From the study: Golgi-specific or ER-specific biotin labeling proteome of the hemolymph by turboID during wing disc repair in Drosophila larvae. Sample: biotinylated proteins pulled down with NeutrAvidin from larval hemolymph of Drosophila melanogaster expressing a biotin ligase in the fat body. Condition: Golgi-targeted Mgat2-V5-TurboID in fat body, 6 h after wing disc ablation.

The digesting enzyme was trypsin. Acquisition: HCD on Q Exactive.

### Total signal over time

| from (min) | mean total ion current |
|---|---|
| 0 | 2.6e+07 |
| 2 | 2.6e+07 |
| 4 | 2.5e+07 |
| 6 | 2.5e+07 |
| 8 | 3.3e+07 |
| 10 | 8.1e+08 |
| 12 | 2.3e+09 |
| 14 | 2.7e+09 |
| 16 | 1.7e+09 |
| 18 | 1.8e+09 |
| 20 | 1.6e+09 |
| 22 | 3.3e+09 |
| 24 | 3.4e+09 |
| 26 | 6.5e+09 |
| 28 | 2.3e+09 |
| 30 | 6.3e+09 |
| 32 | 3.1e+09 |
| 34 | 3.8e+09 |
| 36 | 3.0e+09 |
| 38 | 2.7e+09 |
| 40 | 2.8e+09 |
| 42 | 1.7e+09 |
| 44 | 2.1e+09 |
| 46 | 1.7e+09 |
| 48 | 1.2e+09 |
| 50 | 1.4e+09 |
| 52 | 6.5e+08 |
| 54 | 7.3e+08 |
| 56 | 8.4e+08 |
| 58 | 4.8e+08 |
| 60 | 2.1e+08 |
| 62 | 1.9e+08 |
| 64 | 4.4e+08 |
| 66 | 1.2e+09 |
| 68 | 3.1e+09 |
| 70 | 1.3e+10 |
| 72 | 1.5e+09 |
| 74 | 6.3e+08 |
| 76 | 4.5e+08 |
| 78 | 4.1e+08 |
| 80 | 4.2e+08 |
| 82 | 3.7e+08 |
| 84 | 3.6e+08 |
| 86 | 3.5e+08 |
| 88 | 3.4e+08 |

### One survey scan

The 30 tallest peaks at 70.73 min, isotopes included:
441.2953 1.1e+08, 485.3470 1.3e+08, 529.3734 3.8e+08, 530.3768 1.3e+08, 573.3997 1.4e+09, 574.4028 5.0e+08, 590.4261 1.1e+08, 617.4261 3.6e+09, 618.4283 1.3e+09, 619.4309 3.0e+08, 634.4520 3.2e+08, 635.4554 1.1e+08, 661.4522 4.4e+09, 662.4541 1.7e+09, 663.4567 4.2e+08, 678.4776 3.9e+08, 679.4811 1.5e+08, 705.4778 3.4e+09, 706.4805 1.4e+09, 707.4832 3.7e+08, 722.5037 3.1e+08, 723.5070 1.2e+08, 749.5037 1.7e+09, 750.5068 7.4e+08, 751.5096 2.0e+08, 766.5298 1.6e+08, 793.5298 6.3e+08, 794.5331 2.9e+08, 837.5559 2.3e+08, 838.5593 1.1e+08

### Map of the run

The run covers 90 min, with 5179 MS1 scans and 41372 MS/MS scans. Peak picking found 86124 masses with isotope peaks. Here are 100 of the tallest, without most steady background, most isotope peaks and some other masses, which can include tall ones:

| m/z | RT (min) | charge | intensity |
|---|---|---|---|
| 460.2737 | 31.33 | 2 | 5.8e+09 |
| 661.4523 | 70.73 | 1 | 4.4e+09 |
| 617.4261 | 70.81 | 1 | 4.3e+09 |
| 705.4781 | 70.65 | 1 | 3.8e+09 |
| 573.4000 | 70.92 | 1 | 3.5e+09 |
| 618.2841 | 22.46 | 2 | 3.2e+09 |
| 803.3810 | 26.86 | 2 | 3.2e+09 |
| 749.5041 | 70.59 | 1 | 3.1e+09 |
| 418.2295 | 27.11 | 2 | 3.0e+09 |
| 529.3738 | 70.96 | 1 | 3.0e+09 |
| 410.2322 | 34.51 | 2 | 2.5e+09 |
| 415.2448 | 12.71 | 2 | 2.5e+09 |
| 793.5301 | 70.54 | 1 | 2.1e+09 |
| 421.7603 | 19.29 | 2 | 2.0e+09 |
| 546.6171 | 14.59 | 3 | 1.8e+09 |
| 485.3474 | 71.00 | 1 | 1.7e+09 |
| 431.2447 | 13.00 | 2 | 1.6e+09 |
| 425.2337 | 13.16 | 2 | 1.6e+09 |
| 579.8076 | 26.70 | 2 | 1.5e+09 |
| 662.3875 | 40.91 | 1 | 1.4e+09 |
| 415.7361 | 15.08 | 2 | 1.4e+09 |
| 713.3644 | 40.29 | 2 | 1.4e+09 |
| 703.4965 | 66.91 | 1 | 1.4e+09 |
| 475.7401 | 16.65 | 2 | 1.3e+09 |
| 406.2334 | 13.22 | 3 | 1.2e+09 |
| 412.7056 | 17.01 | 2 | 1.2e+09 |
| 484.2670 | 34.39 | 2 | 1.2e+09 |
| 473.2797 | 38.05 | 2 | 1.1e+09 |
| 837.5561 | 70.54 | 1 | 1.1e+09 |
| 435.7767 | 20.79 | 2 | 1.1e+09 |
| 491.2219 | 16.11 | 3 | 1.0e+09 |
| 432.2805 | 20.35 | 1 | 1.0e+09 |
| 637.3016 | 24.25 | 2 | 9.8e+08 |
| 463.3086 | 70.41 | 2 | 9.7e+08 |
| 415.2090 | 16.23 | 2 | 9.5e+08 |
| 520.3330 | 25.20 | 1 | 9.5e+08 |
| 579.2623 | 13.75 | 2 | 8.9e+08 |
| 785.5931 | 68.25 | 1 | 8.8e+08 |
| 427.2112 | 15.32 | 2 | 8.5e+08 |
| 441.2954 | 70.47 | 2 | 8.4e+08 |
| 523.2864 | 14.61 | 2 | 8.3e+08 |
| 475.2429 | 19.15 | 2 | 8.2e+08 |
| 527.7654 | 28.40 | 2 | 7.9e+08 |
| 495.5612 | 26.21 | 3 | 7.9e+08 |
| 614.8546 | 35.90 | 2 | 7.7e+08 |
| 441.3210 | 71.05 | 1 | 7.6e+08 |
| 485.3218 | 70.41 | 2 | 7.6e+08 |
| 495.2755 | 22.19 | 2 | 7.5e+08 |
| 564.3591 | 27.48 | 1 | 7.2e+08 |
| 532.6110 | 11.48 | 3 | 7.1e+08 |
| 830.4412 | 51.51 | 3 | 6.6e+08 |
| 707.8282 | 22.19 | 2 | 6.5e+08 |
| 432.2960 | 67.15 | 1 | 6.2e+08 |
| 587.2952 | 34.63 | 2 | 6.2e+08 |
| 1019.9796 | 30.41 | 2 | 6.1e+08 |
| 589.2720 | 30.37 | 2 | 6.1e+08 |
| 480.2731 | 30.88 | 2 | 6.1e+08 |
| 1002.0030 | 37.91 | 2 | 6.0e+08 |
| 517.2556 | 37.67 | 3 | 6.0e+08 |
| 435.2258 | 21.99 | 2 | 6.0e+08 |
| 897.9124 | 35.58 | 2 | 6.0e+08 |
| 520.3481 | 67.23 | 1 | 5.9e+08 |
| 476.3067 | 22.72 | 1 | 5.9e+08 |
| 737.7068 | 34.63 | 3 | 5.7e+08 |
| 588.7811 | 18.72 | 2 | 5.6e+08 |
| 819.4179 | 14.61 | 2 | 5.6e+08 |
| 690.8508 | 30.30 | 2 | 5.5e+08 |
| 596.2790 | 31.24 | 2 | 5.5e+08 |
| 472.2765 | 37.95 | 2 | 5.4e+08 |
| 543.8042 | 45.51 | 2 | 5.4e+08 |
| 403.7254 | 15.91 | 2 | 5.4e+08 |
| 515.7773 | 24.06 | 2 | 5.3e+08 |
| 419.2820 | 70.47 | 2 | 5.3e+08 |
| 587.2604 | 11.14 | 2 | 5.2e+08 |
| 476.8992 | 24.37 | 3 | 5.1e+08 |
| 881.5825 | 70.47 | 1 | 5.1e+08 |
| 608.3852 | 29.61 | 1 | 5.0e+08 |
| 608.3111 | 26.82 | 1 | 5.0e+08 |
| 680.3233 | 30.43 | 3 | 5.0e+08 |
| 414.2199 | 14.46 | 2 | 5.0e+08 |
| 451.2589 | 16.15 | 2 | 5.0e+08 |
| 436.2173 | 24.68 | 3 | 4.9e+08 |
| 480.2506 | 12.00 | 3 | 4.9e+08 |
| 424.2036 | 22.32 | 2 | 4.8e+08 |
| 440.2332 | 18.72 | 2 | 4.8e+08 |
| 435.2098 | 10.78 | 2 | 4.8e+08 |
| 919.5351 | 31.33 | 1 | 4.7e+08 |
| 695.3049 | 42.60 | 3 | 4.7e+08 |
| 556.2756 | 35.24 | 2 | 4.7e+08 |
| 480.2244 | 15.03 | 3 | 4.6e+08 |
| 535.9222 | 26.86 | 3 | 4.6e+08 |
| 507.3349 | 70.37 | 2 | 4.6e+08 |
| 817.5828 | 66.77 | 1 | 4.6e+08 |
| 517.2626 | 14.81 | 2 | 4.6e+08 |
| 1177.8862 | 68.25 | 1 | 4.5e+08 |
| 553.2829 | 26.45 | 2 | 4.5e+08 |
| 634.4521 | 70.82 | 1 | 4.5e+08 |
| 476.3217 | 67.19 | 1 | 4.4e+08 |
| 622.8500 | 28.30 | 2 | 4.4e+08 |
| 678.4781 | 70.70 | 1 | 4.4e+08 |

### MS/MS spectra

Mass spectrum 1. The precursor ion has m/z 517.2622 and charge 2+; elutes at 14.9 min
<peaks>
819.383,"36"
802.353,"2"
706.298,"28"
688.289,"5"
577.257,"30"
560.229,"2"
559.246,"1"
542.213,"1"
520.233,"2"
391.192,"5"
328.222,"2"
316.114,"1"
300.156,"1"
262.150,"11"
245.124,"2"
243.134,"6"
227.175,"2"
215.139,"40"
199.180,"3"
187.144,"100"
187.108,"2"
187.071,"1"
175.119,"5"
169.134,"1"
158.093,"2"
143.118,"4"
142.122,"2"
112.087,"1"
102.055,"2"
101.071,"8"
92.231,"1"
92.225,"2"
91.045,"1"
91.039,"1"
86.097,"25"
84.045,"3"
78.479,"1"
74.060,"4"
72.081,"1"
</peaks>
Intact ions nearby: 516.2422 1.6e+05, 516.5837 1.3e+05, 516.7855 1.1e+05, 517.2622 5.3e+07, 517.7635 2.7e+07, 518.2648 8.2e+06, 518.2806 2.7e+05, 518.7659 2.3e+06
Interpretation: TLLEGEESR, 0.99
From: Keratin, type II cytoskeletal 1 (KRT1, P04264, Homo sapiens) (or a close relative), a common contaminant
Peak annotations:
mz,ion
74.060,a1
84.045,Imm-E-18
86.097,Imm-L/I
102.055,Imm-E
112.087,Imm-R-17
158.093,y1-17
175.119,y1
187.071,internal EG
187.144,a2
199.180,internal LL-28
215.139,b2
227.175,internal LL
243.134,internal LE
245.124,y2-17
262.150,y2
300.156,internal LEG
316.114,internal EGE
328.222,b3
391.192,y3
520.233,y4
559.246,y5-18
560.229,y5-17
577.257,y5
688.289,y6-18
706.298,y6
802.353,y7-17
819.383,y7

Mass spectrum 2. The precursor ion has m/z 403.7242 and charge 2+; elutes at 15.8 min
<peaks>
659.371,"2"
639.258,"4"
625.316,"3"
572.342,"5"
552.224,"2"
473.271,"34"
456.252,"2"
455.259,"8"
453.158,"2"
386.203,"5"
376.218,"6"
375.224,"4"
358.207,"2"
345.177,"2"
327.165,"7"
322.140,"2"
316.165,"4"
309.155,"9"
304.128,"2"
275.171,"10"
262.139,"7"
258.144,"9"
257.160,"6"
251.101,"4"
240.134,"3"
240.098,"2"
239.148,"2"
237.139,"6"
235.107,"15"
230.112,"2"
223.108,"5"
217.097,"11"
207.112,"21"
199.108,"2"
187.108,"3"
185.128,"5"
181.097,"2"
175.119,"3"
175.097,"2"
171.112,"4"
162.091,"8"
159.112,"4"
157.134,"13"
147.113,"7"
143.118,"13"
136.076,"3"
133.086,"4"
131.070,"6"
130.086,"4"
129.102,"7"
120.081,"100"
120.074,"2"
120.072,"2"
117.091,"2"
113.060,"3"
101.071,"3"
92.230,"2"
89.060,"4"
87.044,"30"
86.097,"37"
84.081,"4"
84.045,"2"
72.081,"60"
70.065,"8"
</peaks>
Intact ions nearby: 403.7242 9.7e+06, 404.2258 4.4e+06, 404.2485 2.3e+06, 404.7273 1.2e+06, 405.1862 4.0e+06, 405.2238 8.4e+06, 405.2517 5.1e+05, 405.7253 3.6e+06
Interpretation: FSVPTQK, 0.99
From: Larval serum protein 1 gamma chain (Lsp1gamma, P11997)
Peak annotations:
mz,ion
70.065,Imm-P
72.081,Imm-V
84.045,Imm-Q-17
84.081,Imm-K-17
101.071,Imm-Q
120.081,Imm-F
129.102,y1-18
130.086,y1-17
147.113,y1
159.112,internal SV-28
171.112,internal PT-28
181.097,internal PT-18
187.108,internal SV
199.108,internal PT
207.112,a2
217.097,b2-18
230.112,internal TQ
235.107,b2
237.139,y4(2+)
257.160,y2-18
258.144,y2-17
275.171,y2
309.155,internal PTQ-18
316.165,b3-18
327.165,internal PTQ
358.207,y3-18
376.218,y3
455.259,y4-18
473.271,y4
572.342,y5
659.371,y6

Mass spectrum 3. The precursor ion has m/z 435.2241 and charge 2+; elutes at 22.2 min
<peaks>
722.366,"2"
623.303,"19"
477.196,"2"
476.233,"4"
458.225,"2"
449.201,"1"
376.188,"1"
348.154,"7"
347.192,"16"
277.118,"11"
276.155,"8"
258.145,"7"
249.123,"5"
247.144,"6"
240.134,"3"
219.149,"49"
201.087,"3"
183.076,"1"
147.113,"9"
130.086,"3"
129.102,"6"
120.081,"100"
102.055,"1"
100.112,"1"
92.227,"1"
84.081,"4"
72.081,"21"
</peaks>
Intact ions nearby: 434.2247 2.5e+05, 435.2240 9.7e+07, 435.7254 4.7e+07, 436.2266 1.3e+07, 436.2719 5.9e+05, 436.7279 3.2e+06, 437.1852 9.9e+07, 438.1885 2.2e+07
Interpretation: FVFEAEK, 0.99
From: Larval serum protein 1 beta chain (Lsp1beta, P11996)
Peak annotations:
mz,ion
72.081,Imm-V
84.081,Imm-K-17
102.055,Imm-E
120.081,Imm-F
129.102,y1-18
130.086,y1-17
147.113,y1
183.076,internal EA-18
201.087,internal EA
219.149,a2
247.144,b2
249.123,internal FE-28
258.145,y2-18
276.155,y2
277.118,internal FE
347.192,y3
348.154,internal FEA
376.188,internal VFE
458.225,y4-18
476.233,y4
477.196,internal FEAE
623.303,y5
722.366,y6

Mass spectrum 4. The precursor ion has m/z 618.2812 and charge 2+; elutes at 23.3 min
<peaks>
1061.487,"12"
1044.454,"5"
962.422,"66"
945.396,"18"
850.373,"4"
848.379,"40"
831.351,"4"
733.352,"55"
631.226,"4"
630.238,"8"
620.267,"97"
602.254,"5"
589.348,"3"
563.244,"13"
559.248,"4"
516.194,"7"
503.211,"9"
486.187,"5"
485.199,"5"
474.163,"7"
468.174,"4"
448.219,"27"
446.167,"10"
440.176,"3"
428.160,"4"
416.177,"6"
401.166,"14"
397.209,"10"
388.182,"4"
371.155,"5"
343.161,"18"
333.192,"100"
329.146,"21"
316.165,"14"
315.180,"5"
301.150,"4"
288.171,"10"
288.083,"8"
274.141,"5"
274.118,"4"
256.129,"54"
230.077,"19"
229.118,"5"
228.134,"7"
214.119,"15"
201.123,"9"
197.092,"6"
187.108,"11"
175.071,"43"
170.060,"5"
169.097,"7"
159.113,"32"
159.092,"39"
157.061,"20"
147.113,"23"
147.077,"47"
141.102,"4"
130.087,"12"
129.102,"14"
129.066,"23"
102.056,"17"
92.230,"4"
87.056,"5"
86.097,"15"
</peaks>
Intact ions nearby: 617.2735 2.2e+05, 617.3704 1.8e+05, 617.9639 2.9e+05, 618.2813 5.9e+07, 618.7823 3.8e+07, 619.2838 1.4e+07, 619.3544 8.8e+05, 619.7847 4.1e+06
Interpretation: SSVNDIGDDWK, 0.99
From: Avidin (AVD, P02701, Gallus gallus), a common contaminant
Peak annotations:
mz,ion
86.097,Imm-L/I
87.056,Imm-N
129.102,y1-18
130.087,y1-17
147.077,a2
147.113,y1
157.061,b2-18
159.092,Imm-W
159.113,internal SV-28
169.097,internal SV-18
175.071,b2
187.108,internal SV
201.123,internal DI-28
214.119,internal VN
229.118,internal DI
230.077,internal ND
256.129,b3-18
274.141,b3
288.083,internal GDD
301.150,internal SVN
315.180,y2-18
316.165,y2-17
329.146,internal VND
333.192,y2
343.161,internal NDI
371.155,b4-17
388.182,b4
401.166,internal DIGD
416.177,y7-17(2+)
448.219,y3
474.163,internal GDDW
485.199,b5-18
486.187,b5-17
503.211,b5
563.244,y4
602.254,y5-18
620.267,y5
733.352,y6
831.351,y7-17
848.379,y7
945.396,y8-17
962.422,y8
1044.454,y9-17
1061.487,y9

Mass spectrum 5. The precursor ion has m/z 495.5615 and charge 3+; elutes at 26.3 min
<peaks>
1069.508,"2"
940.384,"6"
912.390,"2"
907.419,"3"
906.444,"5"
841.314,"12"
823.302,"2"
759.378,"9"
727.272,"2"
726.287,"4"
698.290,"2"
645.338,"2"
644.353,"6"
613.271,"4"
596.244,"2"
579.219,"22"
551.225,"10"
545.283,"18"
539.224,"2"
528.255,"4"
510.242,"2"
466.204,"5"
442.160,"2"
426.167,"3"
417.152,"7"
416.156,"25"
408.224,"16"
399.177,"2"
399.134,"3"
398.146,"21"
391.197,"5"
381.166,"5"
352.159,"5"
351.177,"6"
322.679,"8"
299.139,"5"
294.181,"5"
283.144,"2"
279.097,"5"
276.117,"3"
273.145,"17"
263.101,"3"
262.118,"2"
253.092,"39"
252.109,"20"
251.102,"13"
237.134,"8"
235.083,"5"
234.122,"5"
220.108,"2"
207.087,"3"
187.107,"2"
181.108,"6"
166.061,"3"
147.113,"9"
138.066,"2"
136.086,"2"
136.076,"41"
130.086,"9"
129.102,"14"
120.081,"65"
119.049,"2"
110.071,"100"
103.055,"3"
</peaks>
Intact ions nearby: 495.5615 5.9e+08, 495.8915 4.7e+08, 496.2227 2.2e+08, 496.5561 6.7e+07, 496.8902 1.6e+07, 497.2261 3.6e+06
Interpretation: HDYYFDVHNFK, 0.90
From: Larval serum protein 2 (Lsp2, Q24388)
Peak annotations:
mz,ion
110.071,Imm-H
120.081,Imm-F
129.102,y1-18
130.086,y1-17
136.076,Imm-Y
147.113,y1
234.122,internal NF-28
235.083,b2-18
237.134,internal VH
251.102,internal DY-28
252.109,internal HN
253.092,b2
262.118,internal NF
263.101,internal FD
273.145,y4(2+)
279.097,internal DY
294.181,y2
322.679,y5(2+)
351.177,internal VHN
352.159,internal DVH
391.197,y3-17
398.146,b3-18
399.177,internal HNF
408.224,y3
416.156,b3
426.167,internal YFD
442.160,internal DYY
466.204,internal DVHN
528.255,y4-17
539.224,b8(2+)
545.283,y4
551.225,a4
579.219,b4
596.244,b9(2+)
644.353,y5
698.290,a5
726.287,b5
759.378,y6
823.302,b6-18
841.314,b6
906.444,y7
912.390,a7
940.384,b7
1069.508,y8

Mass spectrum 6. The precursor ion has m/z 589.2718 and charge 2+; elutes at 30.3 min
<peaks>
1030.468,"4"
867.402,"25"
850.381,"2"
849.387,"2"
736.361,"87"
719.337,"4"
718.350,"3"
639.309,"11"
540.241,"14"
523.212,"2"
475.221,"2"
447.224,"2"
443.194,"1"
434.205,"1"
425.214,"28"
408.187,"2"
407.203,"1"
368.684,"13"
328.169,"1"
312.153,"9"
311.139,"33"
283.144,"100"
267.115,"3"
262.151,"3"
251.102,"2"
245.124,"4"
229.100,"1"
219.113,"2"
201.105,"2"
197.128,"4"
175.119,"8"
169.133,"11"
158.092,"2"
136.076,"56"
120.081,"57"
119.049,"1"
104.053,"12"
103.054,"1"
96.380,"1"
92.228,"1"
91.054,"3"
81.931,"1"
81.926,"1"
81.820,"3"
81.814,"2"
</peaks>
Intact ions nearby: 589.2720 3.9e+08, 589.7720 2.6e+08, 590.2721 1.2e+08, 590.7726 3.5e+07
Interpretation: FYMPVDYSR, 0.99
From: Larval serum protein 1 alpha chain (Lsp1alpha, P11995)
Peak annotations:
mz,ion
104.053,Imm-M
120.081,Imm-F
136.076,Imm-Y
158.092,y1-17
169.133,internal PV-28
175.119,y1
197.128,internal PV
201.105,internal MP-28
229.100,internal MP
245.124,y2-17
251.102,internal YS
262.151,y2
283.144,a2
311.139,b2
312.153,internal PVD
328.169,internal MPV
368.684,y6(2+)
407.203,y3-18
408.187,y3-17
425.214,y3
434.205,y7(2+)
443.194,internal MPVD
475.221,internal PVDY
523.212,y4-17
540.241,y4
639.309,y5
718.350,y6-18
719.337,y6-17
736.361,y6
849.387,y7-18
850.381,y7-17
867.402,y7
1030.468,y8

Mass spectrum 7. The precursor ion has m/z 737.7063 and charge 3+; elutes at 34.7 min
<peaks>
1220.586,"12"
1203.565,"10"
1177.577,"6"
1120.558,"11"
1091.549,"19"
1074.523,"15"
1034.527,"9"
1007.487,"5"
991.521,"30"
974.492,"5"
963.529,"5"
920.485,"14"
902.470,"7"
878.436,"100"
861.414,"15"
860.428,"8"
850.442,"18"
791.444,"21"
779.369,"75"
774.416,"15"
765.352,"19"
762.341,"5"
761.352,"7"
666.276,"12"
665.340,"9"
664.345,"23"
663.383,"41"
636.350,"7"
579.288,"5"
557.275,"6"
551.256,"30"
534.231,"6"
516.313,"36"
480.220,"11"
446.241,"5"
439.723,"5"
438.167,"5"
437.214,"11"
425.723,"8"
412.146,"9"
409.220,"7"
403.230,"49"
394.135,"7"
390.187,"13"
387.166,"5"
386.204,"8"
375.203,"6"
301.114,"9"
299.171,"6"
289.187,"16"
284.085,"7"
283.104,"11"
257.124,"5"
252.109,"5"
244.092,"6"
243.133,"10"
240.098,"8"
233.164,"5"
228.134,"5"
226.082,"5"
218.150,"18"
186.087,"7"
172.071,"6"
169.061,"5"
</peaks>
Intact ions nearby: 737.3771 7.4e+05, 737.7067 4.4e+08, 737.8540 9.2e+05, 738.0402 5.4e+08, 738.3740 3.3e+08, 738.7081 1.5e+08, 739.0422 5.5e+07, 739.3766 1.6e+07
Interpretation: LGEHNIDVLEGNEQFINAAK, 0.99
From: Trypsin (P00761, Sus scrofa), a common contaminant
Peak annotations:
mz,ion
172.071,internal GN
186.087,internal NA
218.150,y2
226.082,internal NE-18
228.134,internal NI
243.133,internal LE
244.092,internal NE
252.109,internal HN
257.124,internal NAA
283.104,internal EGN-18
289.187,y3
299.171,internal INA
301.114,internal EGN
375.203,internal FIN
386.204,y4-17
390.187,b7(2+)
403.230,y4
409.220,a4
437.214,b4
439.723,b8(2+)
446.241,internal FINA
480.220,internal HNID
516.313,y5
534.231,b5-17
551.256,b5
636.350,a6
663.383,y6
664.345,b6
761.352,b7-18
762.341,b7-17
774.416,y7-17
779.369,b7
791.444,y7
850.442,a8
860.428,b8-18
861.414,b8-17
878.436,b8
902.470,y8-18
920.485,y8
963.529,a9
974.492,b9-17
991.521,b9
1034.527,y9
1074.523,y10-17
1091.549,y10
1120.558,b10
1177.577,b11
1203.565,y11-17
1220.586,y11

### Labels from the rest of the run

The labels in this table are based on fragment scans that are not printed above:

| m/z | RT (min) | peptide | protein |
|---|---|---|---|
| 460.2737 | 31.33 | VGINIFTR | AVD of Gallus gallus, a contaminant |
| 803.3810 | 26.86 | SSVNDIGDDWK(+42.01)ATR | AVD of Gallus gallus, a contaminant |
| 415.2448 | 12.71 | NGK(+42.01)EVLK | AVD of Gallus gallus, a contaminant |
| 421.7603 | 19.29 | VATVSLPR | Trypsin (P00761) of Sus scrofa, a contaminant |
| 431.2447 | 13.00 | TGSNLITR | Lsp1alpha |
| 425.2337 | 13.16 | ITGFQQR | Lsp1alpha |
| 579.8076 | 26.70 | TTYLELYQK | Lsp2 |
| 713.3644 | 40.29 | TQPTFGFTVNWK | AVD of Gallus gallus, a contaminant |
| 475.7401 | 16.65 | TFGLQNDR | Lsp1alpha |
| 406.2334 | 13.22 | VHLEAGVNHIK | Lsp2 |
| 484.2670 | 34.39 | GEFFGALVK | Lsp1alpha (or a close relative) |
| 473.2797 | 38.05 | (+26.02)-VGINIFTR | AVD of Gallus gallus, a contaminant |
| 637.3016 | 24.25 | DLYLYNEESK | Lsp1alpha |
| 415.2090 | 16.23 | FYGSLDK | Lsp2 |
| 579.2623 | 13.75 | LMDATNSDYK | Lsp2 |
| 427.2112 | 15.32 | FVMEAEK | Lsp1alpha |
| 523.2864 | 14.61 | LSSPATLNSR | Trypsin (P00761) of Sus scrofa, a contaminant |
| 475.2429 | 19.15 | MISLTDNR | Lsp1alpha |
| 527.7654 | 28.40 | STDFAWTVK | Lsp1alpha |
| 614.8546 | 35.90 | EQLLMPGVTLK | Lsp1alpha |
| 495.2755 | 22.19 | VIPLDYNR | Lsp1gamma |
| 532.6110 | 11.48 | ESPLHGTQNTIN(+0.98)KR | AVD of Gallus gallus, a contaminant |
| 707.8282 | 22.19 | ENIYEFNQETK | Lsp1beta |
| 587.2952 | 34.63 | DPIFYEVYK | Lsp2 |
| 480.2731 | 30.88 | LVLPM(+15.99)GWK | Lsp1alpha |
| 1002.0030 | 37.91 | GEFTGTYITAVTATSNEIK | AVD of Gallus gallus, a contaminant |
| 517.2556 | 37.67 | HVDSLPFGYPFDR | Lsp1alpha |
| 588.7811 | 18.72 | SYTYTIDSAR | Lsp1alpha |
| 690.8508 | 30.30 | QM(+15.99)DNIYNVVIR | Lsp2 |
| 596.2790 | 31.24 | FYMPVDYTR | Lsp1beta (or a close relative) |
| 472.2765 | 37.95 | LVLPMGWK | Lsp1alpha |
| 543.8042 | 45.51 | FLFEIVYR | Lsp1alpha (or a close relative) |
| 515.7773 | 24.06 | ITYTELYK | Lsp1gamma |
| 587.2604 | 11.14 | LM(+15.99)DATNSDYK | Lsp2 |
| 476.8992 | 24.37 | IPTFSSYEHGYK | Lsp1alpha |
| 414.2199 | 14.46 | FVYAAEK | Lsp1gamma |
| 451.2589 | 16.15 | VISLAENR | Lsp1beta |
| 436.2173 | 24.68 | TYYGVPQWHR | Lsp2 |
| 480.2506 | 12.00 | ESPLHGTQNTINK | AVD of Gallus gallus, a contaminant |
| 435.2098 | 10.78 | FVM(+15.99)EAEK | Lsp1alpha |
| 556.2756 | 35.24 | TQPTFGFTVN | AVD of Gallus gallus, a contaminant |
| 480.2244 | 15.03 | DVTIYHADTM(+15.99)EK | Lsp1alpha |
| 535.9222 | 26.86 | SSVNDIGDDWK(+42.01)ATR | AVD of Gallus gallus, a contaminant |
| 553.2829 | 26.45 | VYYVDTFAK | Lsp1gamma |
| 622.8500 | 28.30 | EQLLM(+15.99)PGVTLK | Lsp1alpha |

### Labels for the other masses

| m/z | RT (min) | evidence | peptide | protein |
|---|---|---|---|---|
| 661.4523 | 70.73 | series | likely an ethoxylated polymer, in a series 44.026 Da apart in neutral mass | - |
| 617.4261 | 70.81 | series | likely an ethoxylated polymer, in a series 44.026 Da apart in neutral mass | - |
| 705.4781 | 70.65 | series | likely an ethoxylated polymer, in a series 44.026 Da apart in neutral mass | - |
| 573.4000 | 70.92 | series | likely an ethoxylated polymer, in a series 44.026 Da apart in neutral mass | - |
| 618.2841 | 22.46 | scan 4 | SSVNDIGDDWK | AVD of Gallus gallus, a contaminant |
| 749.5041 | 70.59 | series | likely an ethoxylated polymer, in a series 44.026 Da apart in neutral mass | - |
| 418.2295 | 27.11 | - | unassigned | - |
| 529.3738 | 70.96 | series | likely an ethoxylated polymer, in a series 44.026 Da apart in neutral mass | - |
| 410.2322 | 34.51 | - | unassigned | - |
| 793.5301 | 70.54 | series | likely an ethoxylated polymer, in a series 44.026 Da apart in neutral mass | - |
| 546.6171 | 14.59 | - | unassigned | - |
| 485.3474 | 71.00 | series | likely an ethoxylated polymer, in a series 44.026 Da apart in neutral mass | - |
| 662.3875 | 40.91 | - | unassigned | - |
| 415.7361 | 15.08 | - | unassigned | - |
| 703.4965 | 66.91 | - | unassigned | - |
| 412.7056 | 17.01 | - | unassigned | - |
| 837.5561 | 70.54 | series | likely an ethoxylated polymer, in a series 44.026 Da apart in neutral mass | - |
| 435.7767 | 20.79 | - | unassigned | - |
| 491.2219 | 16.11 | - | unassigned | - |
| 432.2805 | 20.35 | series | likely an ethoxylated polymer, in a series 44.026 Da apart in neutral mass | - |
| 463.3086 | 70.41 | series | likely an ethoxylated polymer, in a series 44.026 Da apart in neutral mass | - |
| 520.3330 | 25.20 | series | likely an ethoxylated polymer, in a series 44.026 Da apart in neutral mass | - |
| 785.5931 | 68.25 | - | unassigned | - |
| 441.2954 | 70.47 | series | likely an ethoxylated polymer, in a series 44.026 Da apart in neutral mass | - |
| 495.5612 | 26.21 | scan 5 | HDYYFDVHNFK | Lsp2 |
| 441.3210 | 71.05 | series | likely an ethoxylated polymer, in a series 44.026 Da apart in neutral mass | - |
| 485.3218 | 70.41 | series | likely an ethoxylated polymer, in a series 44.026 Da apart in neutral mass | - |
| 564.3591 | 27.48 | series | likely an ethoxylated polymer, in a series 44.026 Da apart in neutral mass | - |
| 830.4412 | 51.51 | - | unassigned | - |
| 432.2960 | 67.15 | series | likely an ethoxylated polymer, in a series 44.026 Da apart in neutral mass | - |
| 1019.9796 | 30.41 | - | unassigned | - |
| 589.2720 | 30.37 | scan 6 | FYMPVDYSR | Lsp1alpha |
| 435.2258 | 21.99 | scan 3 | FVFEAEK | Lsp1beta |
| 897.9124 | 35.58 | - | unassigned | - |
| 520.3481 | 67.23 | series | likely an ethoxylated polymer, in a series 44.026 Da apart in neutral mass | - |
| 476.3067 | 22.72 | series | likely an ethoxylated polymer, in a series 44.026 Da apart in neutral mass | - |
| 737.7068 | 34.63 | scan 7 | LGEHNIDVLEGNEQFINAAK | Trypsin (P00761) of Sus scrofa, a contaminant |
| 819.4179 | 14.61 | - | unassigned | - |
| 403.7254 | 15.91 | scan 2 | FSVPTQK | Lsp1gamma |
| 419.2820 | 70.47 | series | likely an ethoxylated polymer, in a series 44.026 Da apart in neutral mass | - |
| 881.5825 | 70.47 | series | likely an ethoxylated polymer, in a series 44.026 Da apart in neutral mass | - |
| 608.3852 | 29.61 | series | likely an ethoxylated polymer, in a series 44.026 Da apart in neutral mass | - |
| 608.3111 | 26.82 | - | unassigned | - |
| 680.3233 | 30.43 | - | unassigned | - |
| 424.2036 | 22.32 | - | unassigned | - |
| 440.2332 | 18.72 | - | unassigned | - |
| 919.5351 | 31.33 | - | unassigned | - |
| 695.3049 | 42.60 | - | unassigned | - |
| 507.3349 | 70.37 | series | likely an ethoxylated polymer, in a series 44.026 Da apart in neutral mass | - |
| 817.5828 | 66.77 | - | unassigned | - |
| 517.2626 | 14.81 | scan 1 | TLLEGEESR | KRT1 of Homo sapiens (or a close relative), a contaminant |
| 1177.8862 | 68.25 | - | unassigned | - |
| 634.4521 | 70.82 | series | likely an ethoxylated polymer, in a series 44.026 Da apart in neutral mass | - |
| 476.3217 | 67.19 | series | likely an ethoxylated polymer, in a series 44.026 Da apart in neutral mass | - |
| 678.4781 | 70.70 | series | likely an ethoxylated polymer, in a series 44.026 Da apart in neutral mass | - |

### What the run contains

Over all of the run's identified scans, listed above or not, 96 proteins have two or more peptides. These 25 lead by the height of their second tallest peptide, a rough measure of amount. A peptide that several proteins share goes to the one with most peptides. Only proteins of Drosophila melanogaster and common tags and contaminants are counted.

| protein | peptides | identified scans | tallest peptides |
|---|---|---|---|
| Avidin (AVD, P02701, Gallus gallus), a common contaminant | 62 | 1679 | 5.8e+09 3.2e+09 3.2e+09 |
| Larval serum protein 1 alpha chain (Lsp1alpha, P11995) | 156 | 2284 | 1.6e+09 1.6e+09 1.3e+09 |
| Larval serum protein 2 (Lsp2, Q24388) | 144 | 1450 | 1.5e+09 1.2e+09 9.5e+08 |
| Trypsin (P00761, Sus scrofa), a common contaminant | 20 | 156 | 2.0e+09 8.3e+08 5.7e+08 |
| Larval serum protein 1 beta chain (Lsp1beta, P11996) | 81 | 896 | 6.5e+08 6.0e+08 5.5e+08 |
| Larval serum protein 1 gamma chain (Lsp1gamma, P11997) | 82 | 802 | 7.5e+08 5.4e+08 5.3e+08 |
| Keratin, type II cytoskeletal 1 (KRT1, P04264, Homo sapiens), a common contaminant | 42 | 394 | 4.6e+08 3.6e+08 3.1e+08 |
| Keratin, type II cytoskeletal 2 epidermal (KRT2, P35908, Homo sapiens), a common contaminant | 46 | 194 | 4.2e+08 3.5e+08 1.1e+08 |
| Keratin, type I cytoskeletal 10 (KRT10, P13645, Homo sapiens), a common contaminant | 49 | 395 | 3.2e+08 2.8e+08 2.7e+08 |
| Keratin, type I cytoskeletal 9 (KRT9, P35527, Homo sapiens), a common contaminant | 41 | 291 | 1.3e+08 1.2e+08 1.2e+08 |
| General odorant-binding protein 99b (Obp99b, Q9VAI6) | 8 | 44 | 1.7e+08 9.4e+07 8.5e+07 |
| Apolipophorins (apolpp, Q9V496) | 188 | 695 | 1.4e+09 6.9e+07 6.1e+07 |
| Fondue, isoform B (fon, Q9VIX7) | 25 | 117 | 6.3e+07 5.3e+07 4.1e+07 |
| Keratin, type II cytoskeletal 5 (KRT5, P13647, Homo sapiens), a common contaminant | 23 | 71 | 5.0e+07 3.1e+07 2.4e+07 |
| GEO08256p1 (CT27394, Q9W306) | 4 | 10 | 3.0e+07 2.9e+07 2.6e+07 |
| Keratin, type I cytoskeletal 14 (KRT14, P02533, Homo sapiens), a common contaminant | 23 | 74 | 2.8e+07 2.3e+07 2.3e+07 |
| Lysozyme C (LYZ, P00698, Gallus gallus), a common contaminant | 9 | 31 | 4.4e+07 2.3e+07 1.3e+07 |
| Hemolectin, isoform A (Hml, Q9VU94) | 108 | 260 | 2.3e+07 1.9e+07 1.4e+07 |
| Protein Turandot A (TotA, Q8IN44) | 3 | 9 | 1.9e+07 1.6e+07 1.6e+07 |
| Phenoloxidase-activating factor 2 (Sph35, Q9VL01) | 14 | 35 | 1.6e+07 1.1e+07 9.4e+06 |
| Neuropeptide-like 2 (Nplp2, Q9VU58) | 3 | 8 | 1.4e+07 9.5e+06 7.4e+06 |
| Ovalbumin (SERPINB14, P01012, Gallus gallus), a common contaminant | 19 | 45 | 1.4e+07 9.1e+06 7.8e+06 |
| Imaginal disk growth factor 6 (Idgf6, Q23997) | 18 | 48 | 9.5e+06 8.8e+06 7.9e+06 |
| Odorant-binding protein 99c (Obp99c, A9QK28) | 4 | 11 | 9.0e+06 8.8e+06 0 |
| Chitinase-like protein Idgf4 (Idgf4, Q9W303) | 12 | 26 | 8.6e+06 8.6e+06 6.9e+06 |

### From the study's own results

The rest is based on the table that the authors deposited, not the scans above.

**Fat body Golgi Mgat2-TurboID labeling versus a no-ligase lacZ control in Drosophila melanogaster larval hemolymph, 6 h after wing disc ablation**

TurboID, a promiscuous biotin ligase, was fused to Mgat2, a Golgi N-acetylglucosaminyltransferase of complex N-glycan synthesis, and expressed only in the larval fat body, the insect counterpart of liver and adipose tissue. Larvae fed biotin therefore tag proteins that pass through fat body Golgi, and the tagged proteins are captured from cell-free hemolymph on NeutrAvidin beads. The wing disc was damaged by a temperature-sensitive diphtheria toxin, and larvae were sampled 6 h into repair. Control larvae express lacZ and no biotin ligase.

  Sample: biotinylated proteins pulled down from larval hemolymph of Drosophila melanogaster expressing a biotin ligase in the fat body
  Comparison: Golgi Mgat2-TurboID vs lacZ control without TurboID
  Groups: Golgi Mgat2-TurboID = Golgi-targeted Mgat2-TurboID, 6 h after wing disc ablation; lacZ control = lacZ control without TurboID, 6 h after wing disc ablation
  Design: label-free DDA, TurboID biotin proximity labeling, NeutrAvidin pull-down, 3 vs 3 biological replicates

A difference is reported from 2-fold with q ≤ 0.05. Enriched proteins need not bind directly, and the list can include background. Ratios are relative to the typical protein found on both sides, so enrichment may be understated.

Of 142 proteins compared, 47 were enriched.

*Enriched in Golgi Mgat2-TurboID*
Gene	Description	Fold	Replicates agreeing
BG:DS00941.11	GH07914p	420x	2/2
Dmel\CG2233	GH20802p	260x	3/3
Lsp1alpha	Larval serum protein 1 alpha chain	210x	3/3
CG5390-RA	CG5390, isoform A	210x	3/3
Pdi	Protein disulfide-isomerase	190x	3/3
Nplp2	Neuropeptide-like 2, isoform C	120x	3/3
Lsp1beta	Larval serum protein 1 beta, isoform B	110x	3/3
CG2444	CG2444, isoform A	89x	3/3
Irc	GH11385p	86x	3/3
Obp99b	GEO09079p1	72x	3/3
Lsp2	Larval serum protein 2, isoform B	69x	3/3
LanA	Laminin subunit alpha	40x	3/3
Tep2	CD109 antigen	40x	3/3
Lsp1gamma	Larval serum protein 1 gamma chain	39x	3/3
Obp99a	Odorant-binding protein 99a	37x	3/3
Dmel\CG31705	BcDNA.GH07269	35x	3/3
CG15293	Uncharacterized protein, isoform A	34x	3/3
Gel	Gelsolin	26x	3/3
Obp99c	GEO07291p1	24x	3/3
teq	Tequila, isoform G	23x	3/3
Tsf1	Transferrin 1, isoform A	23x	3/3
Idgf6	Imaginal disk growth factor 6	21x	3/3
CG5080	CG5080, isoform A	20x	3/3
Gbp2	GH14572p	12x	3/3
Arlr	Endoribonuclease Arlr	10x	3/3
Cpr49Ac	Cuticular protein 49Ac, isoform C	7.8x	3/3
PPO1	tyrosinase	7.8x	2/2
apolpp	Apolipophorins	7.6x	3/3
Mtap	S-methyl-5'-thioadenosine phosphorylase	7.4x	3/3
Fbp1	Fat-body protein 1	7x	3/3
Spn42Da	Serpin 4	5.9x	3/3
Sec31	Sec31 ortholog, isoform D	4x	3/3
CG4408	CG4408, isoform A	3.9x	3/3
Nap1	LD21576p	3.6x	3/3
Hsc70-4	Heat shock 70 kDa protein cognate 4	2.7x	3/3

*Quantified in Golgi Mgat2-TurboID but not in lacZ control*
Gene name	Protein name	Replicates detected
TotA	Protein Turandot A	3/3
IM33	Immune induced molecule 33, isoform A	3/3
Idgf4	Chitinase-like protein Idgf4	3/3
NimB2	HL01444p	3/3
Dmel\CG16713	RH15675p	3/3
CG4670	Sulfhydryl oxidase	3/3
Chd64	Transgelin	3/3
Cys	Cystatin-like protein	3/3
Paics	Bifunctional phosphoribosylaminoimidazole carboxylase/phosphoribosylaminoimidazole succinocarboxamide synthetase	3/3
Npc2g	Niemann-Pick type C-2g, isoform A	3/3
Tep4	Thioester-containing protein 4, isoform C	3/3
PGRP-SD	Peptidoglycan-recognition protein SD	3/3

The hexamerin storage proteins Lsp1 alpha, beta and gamma and Lsp2, which the fat body secretes into hemolymph, are all enriched, together with odorant-binding proteins 99a–c, Idgf6 and gelsolin. Secreted immune factors such as Turandot A, IM33, PGRP-SD and Tep4 were not detected in the control. The control has no ligase, so any protein here is measured against background binding to the beads.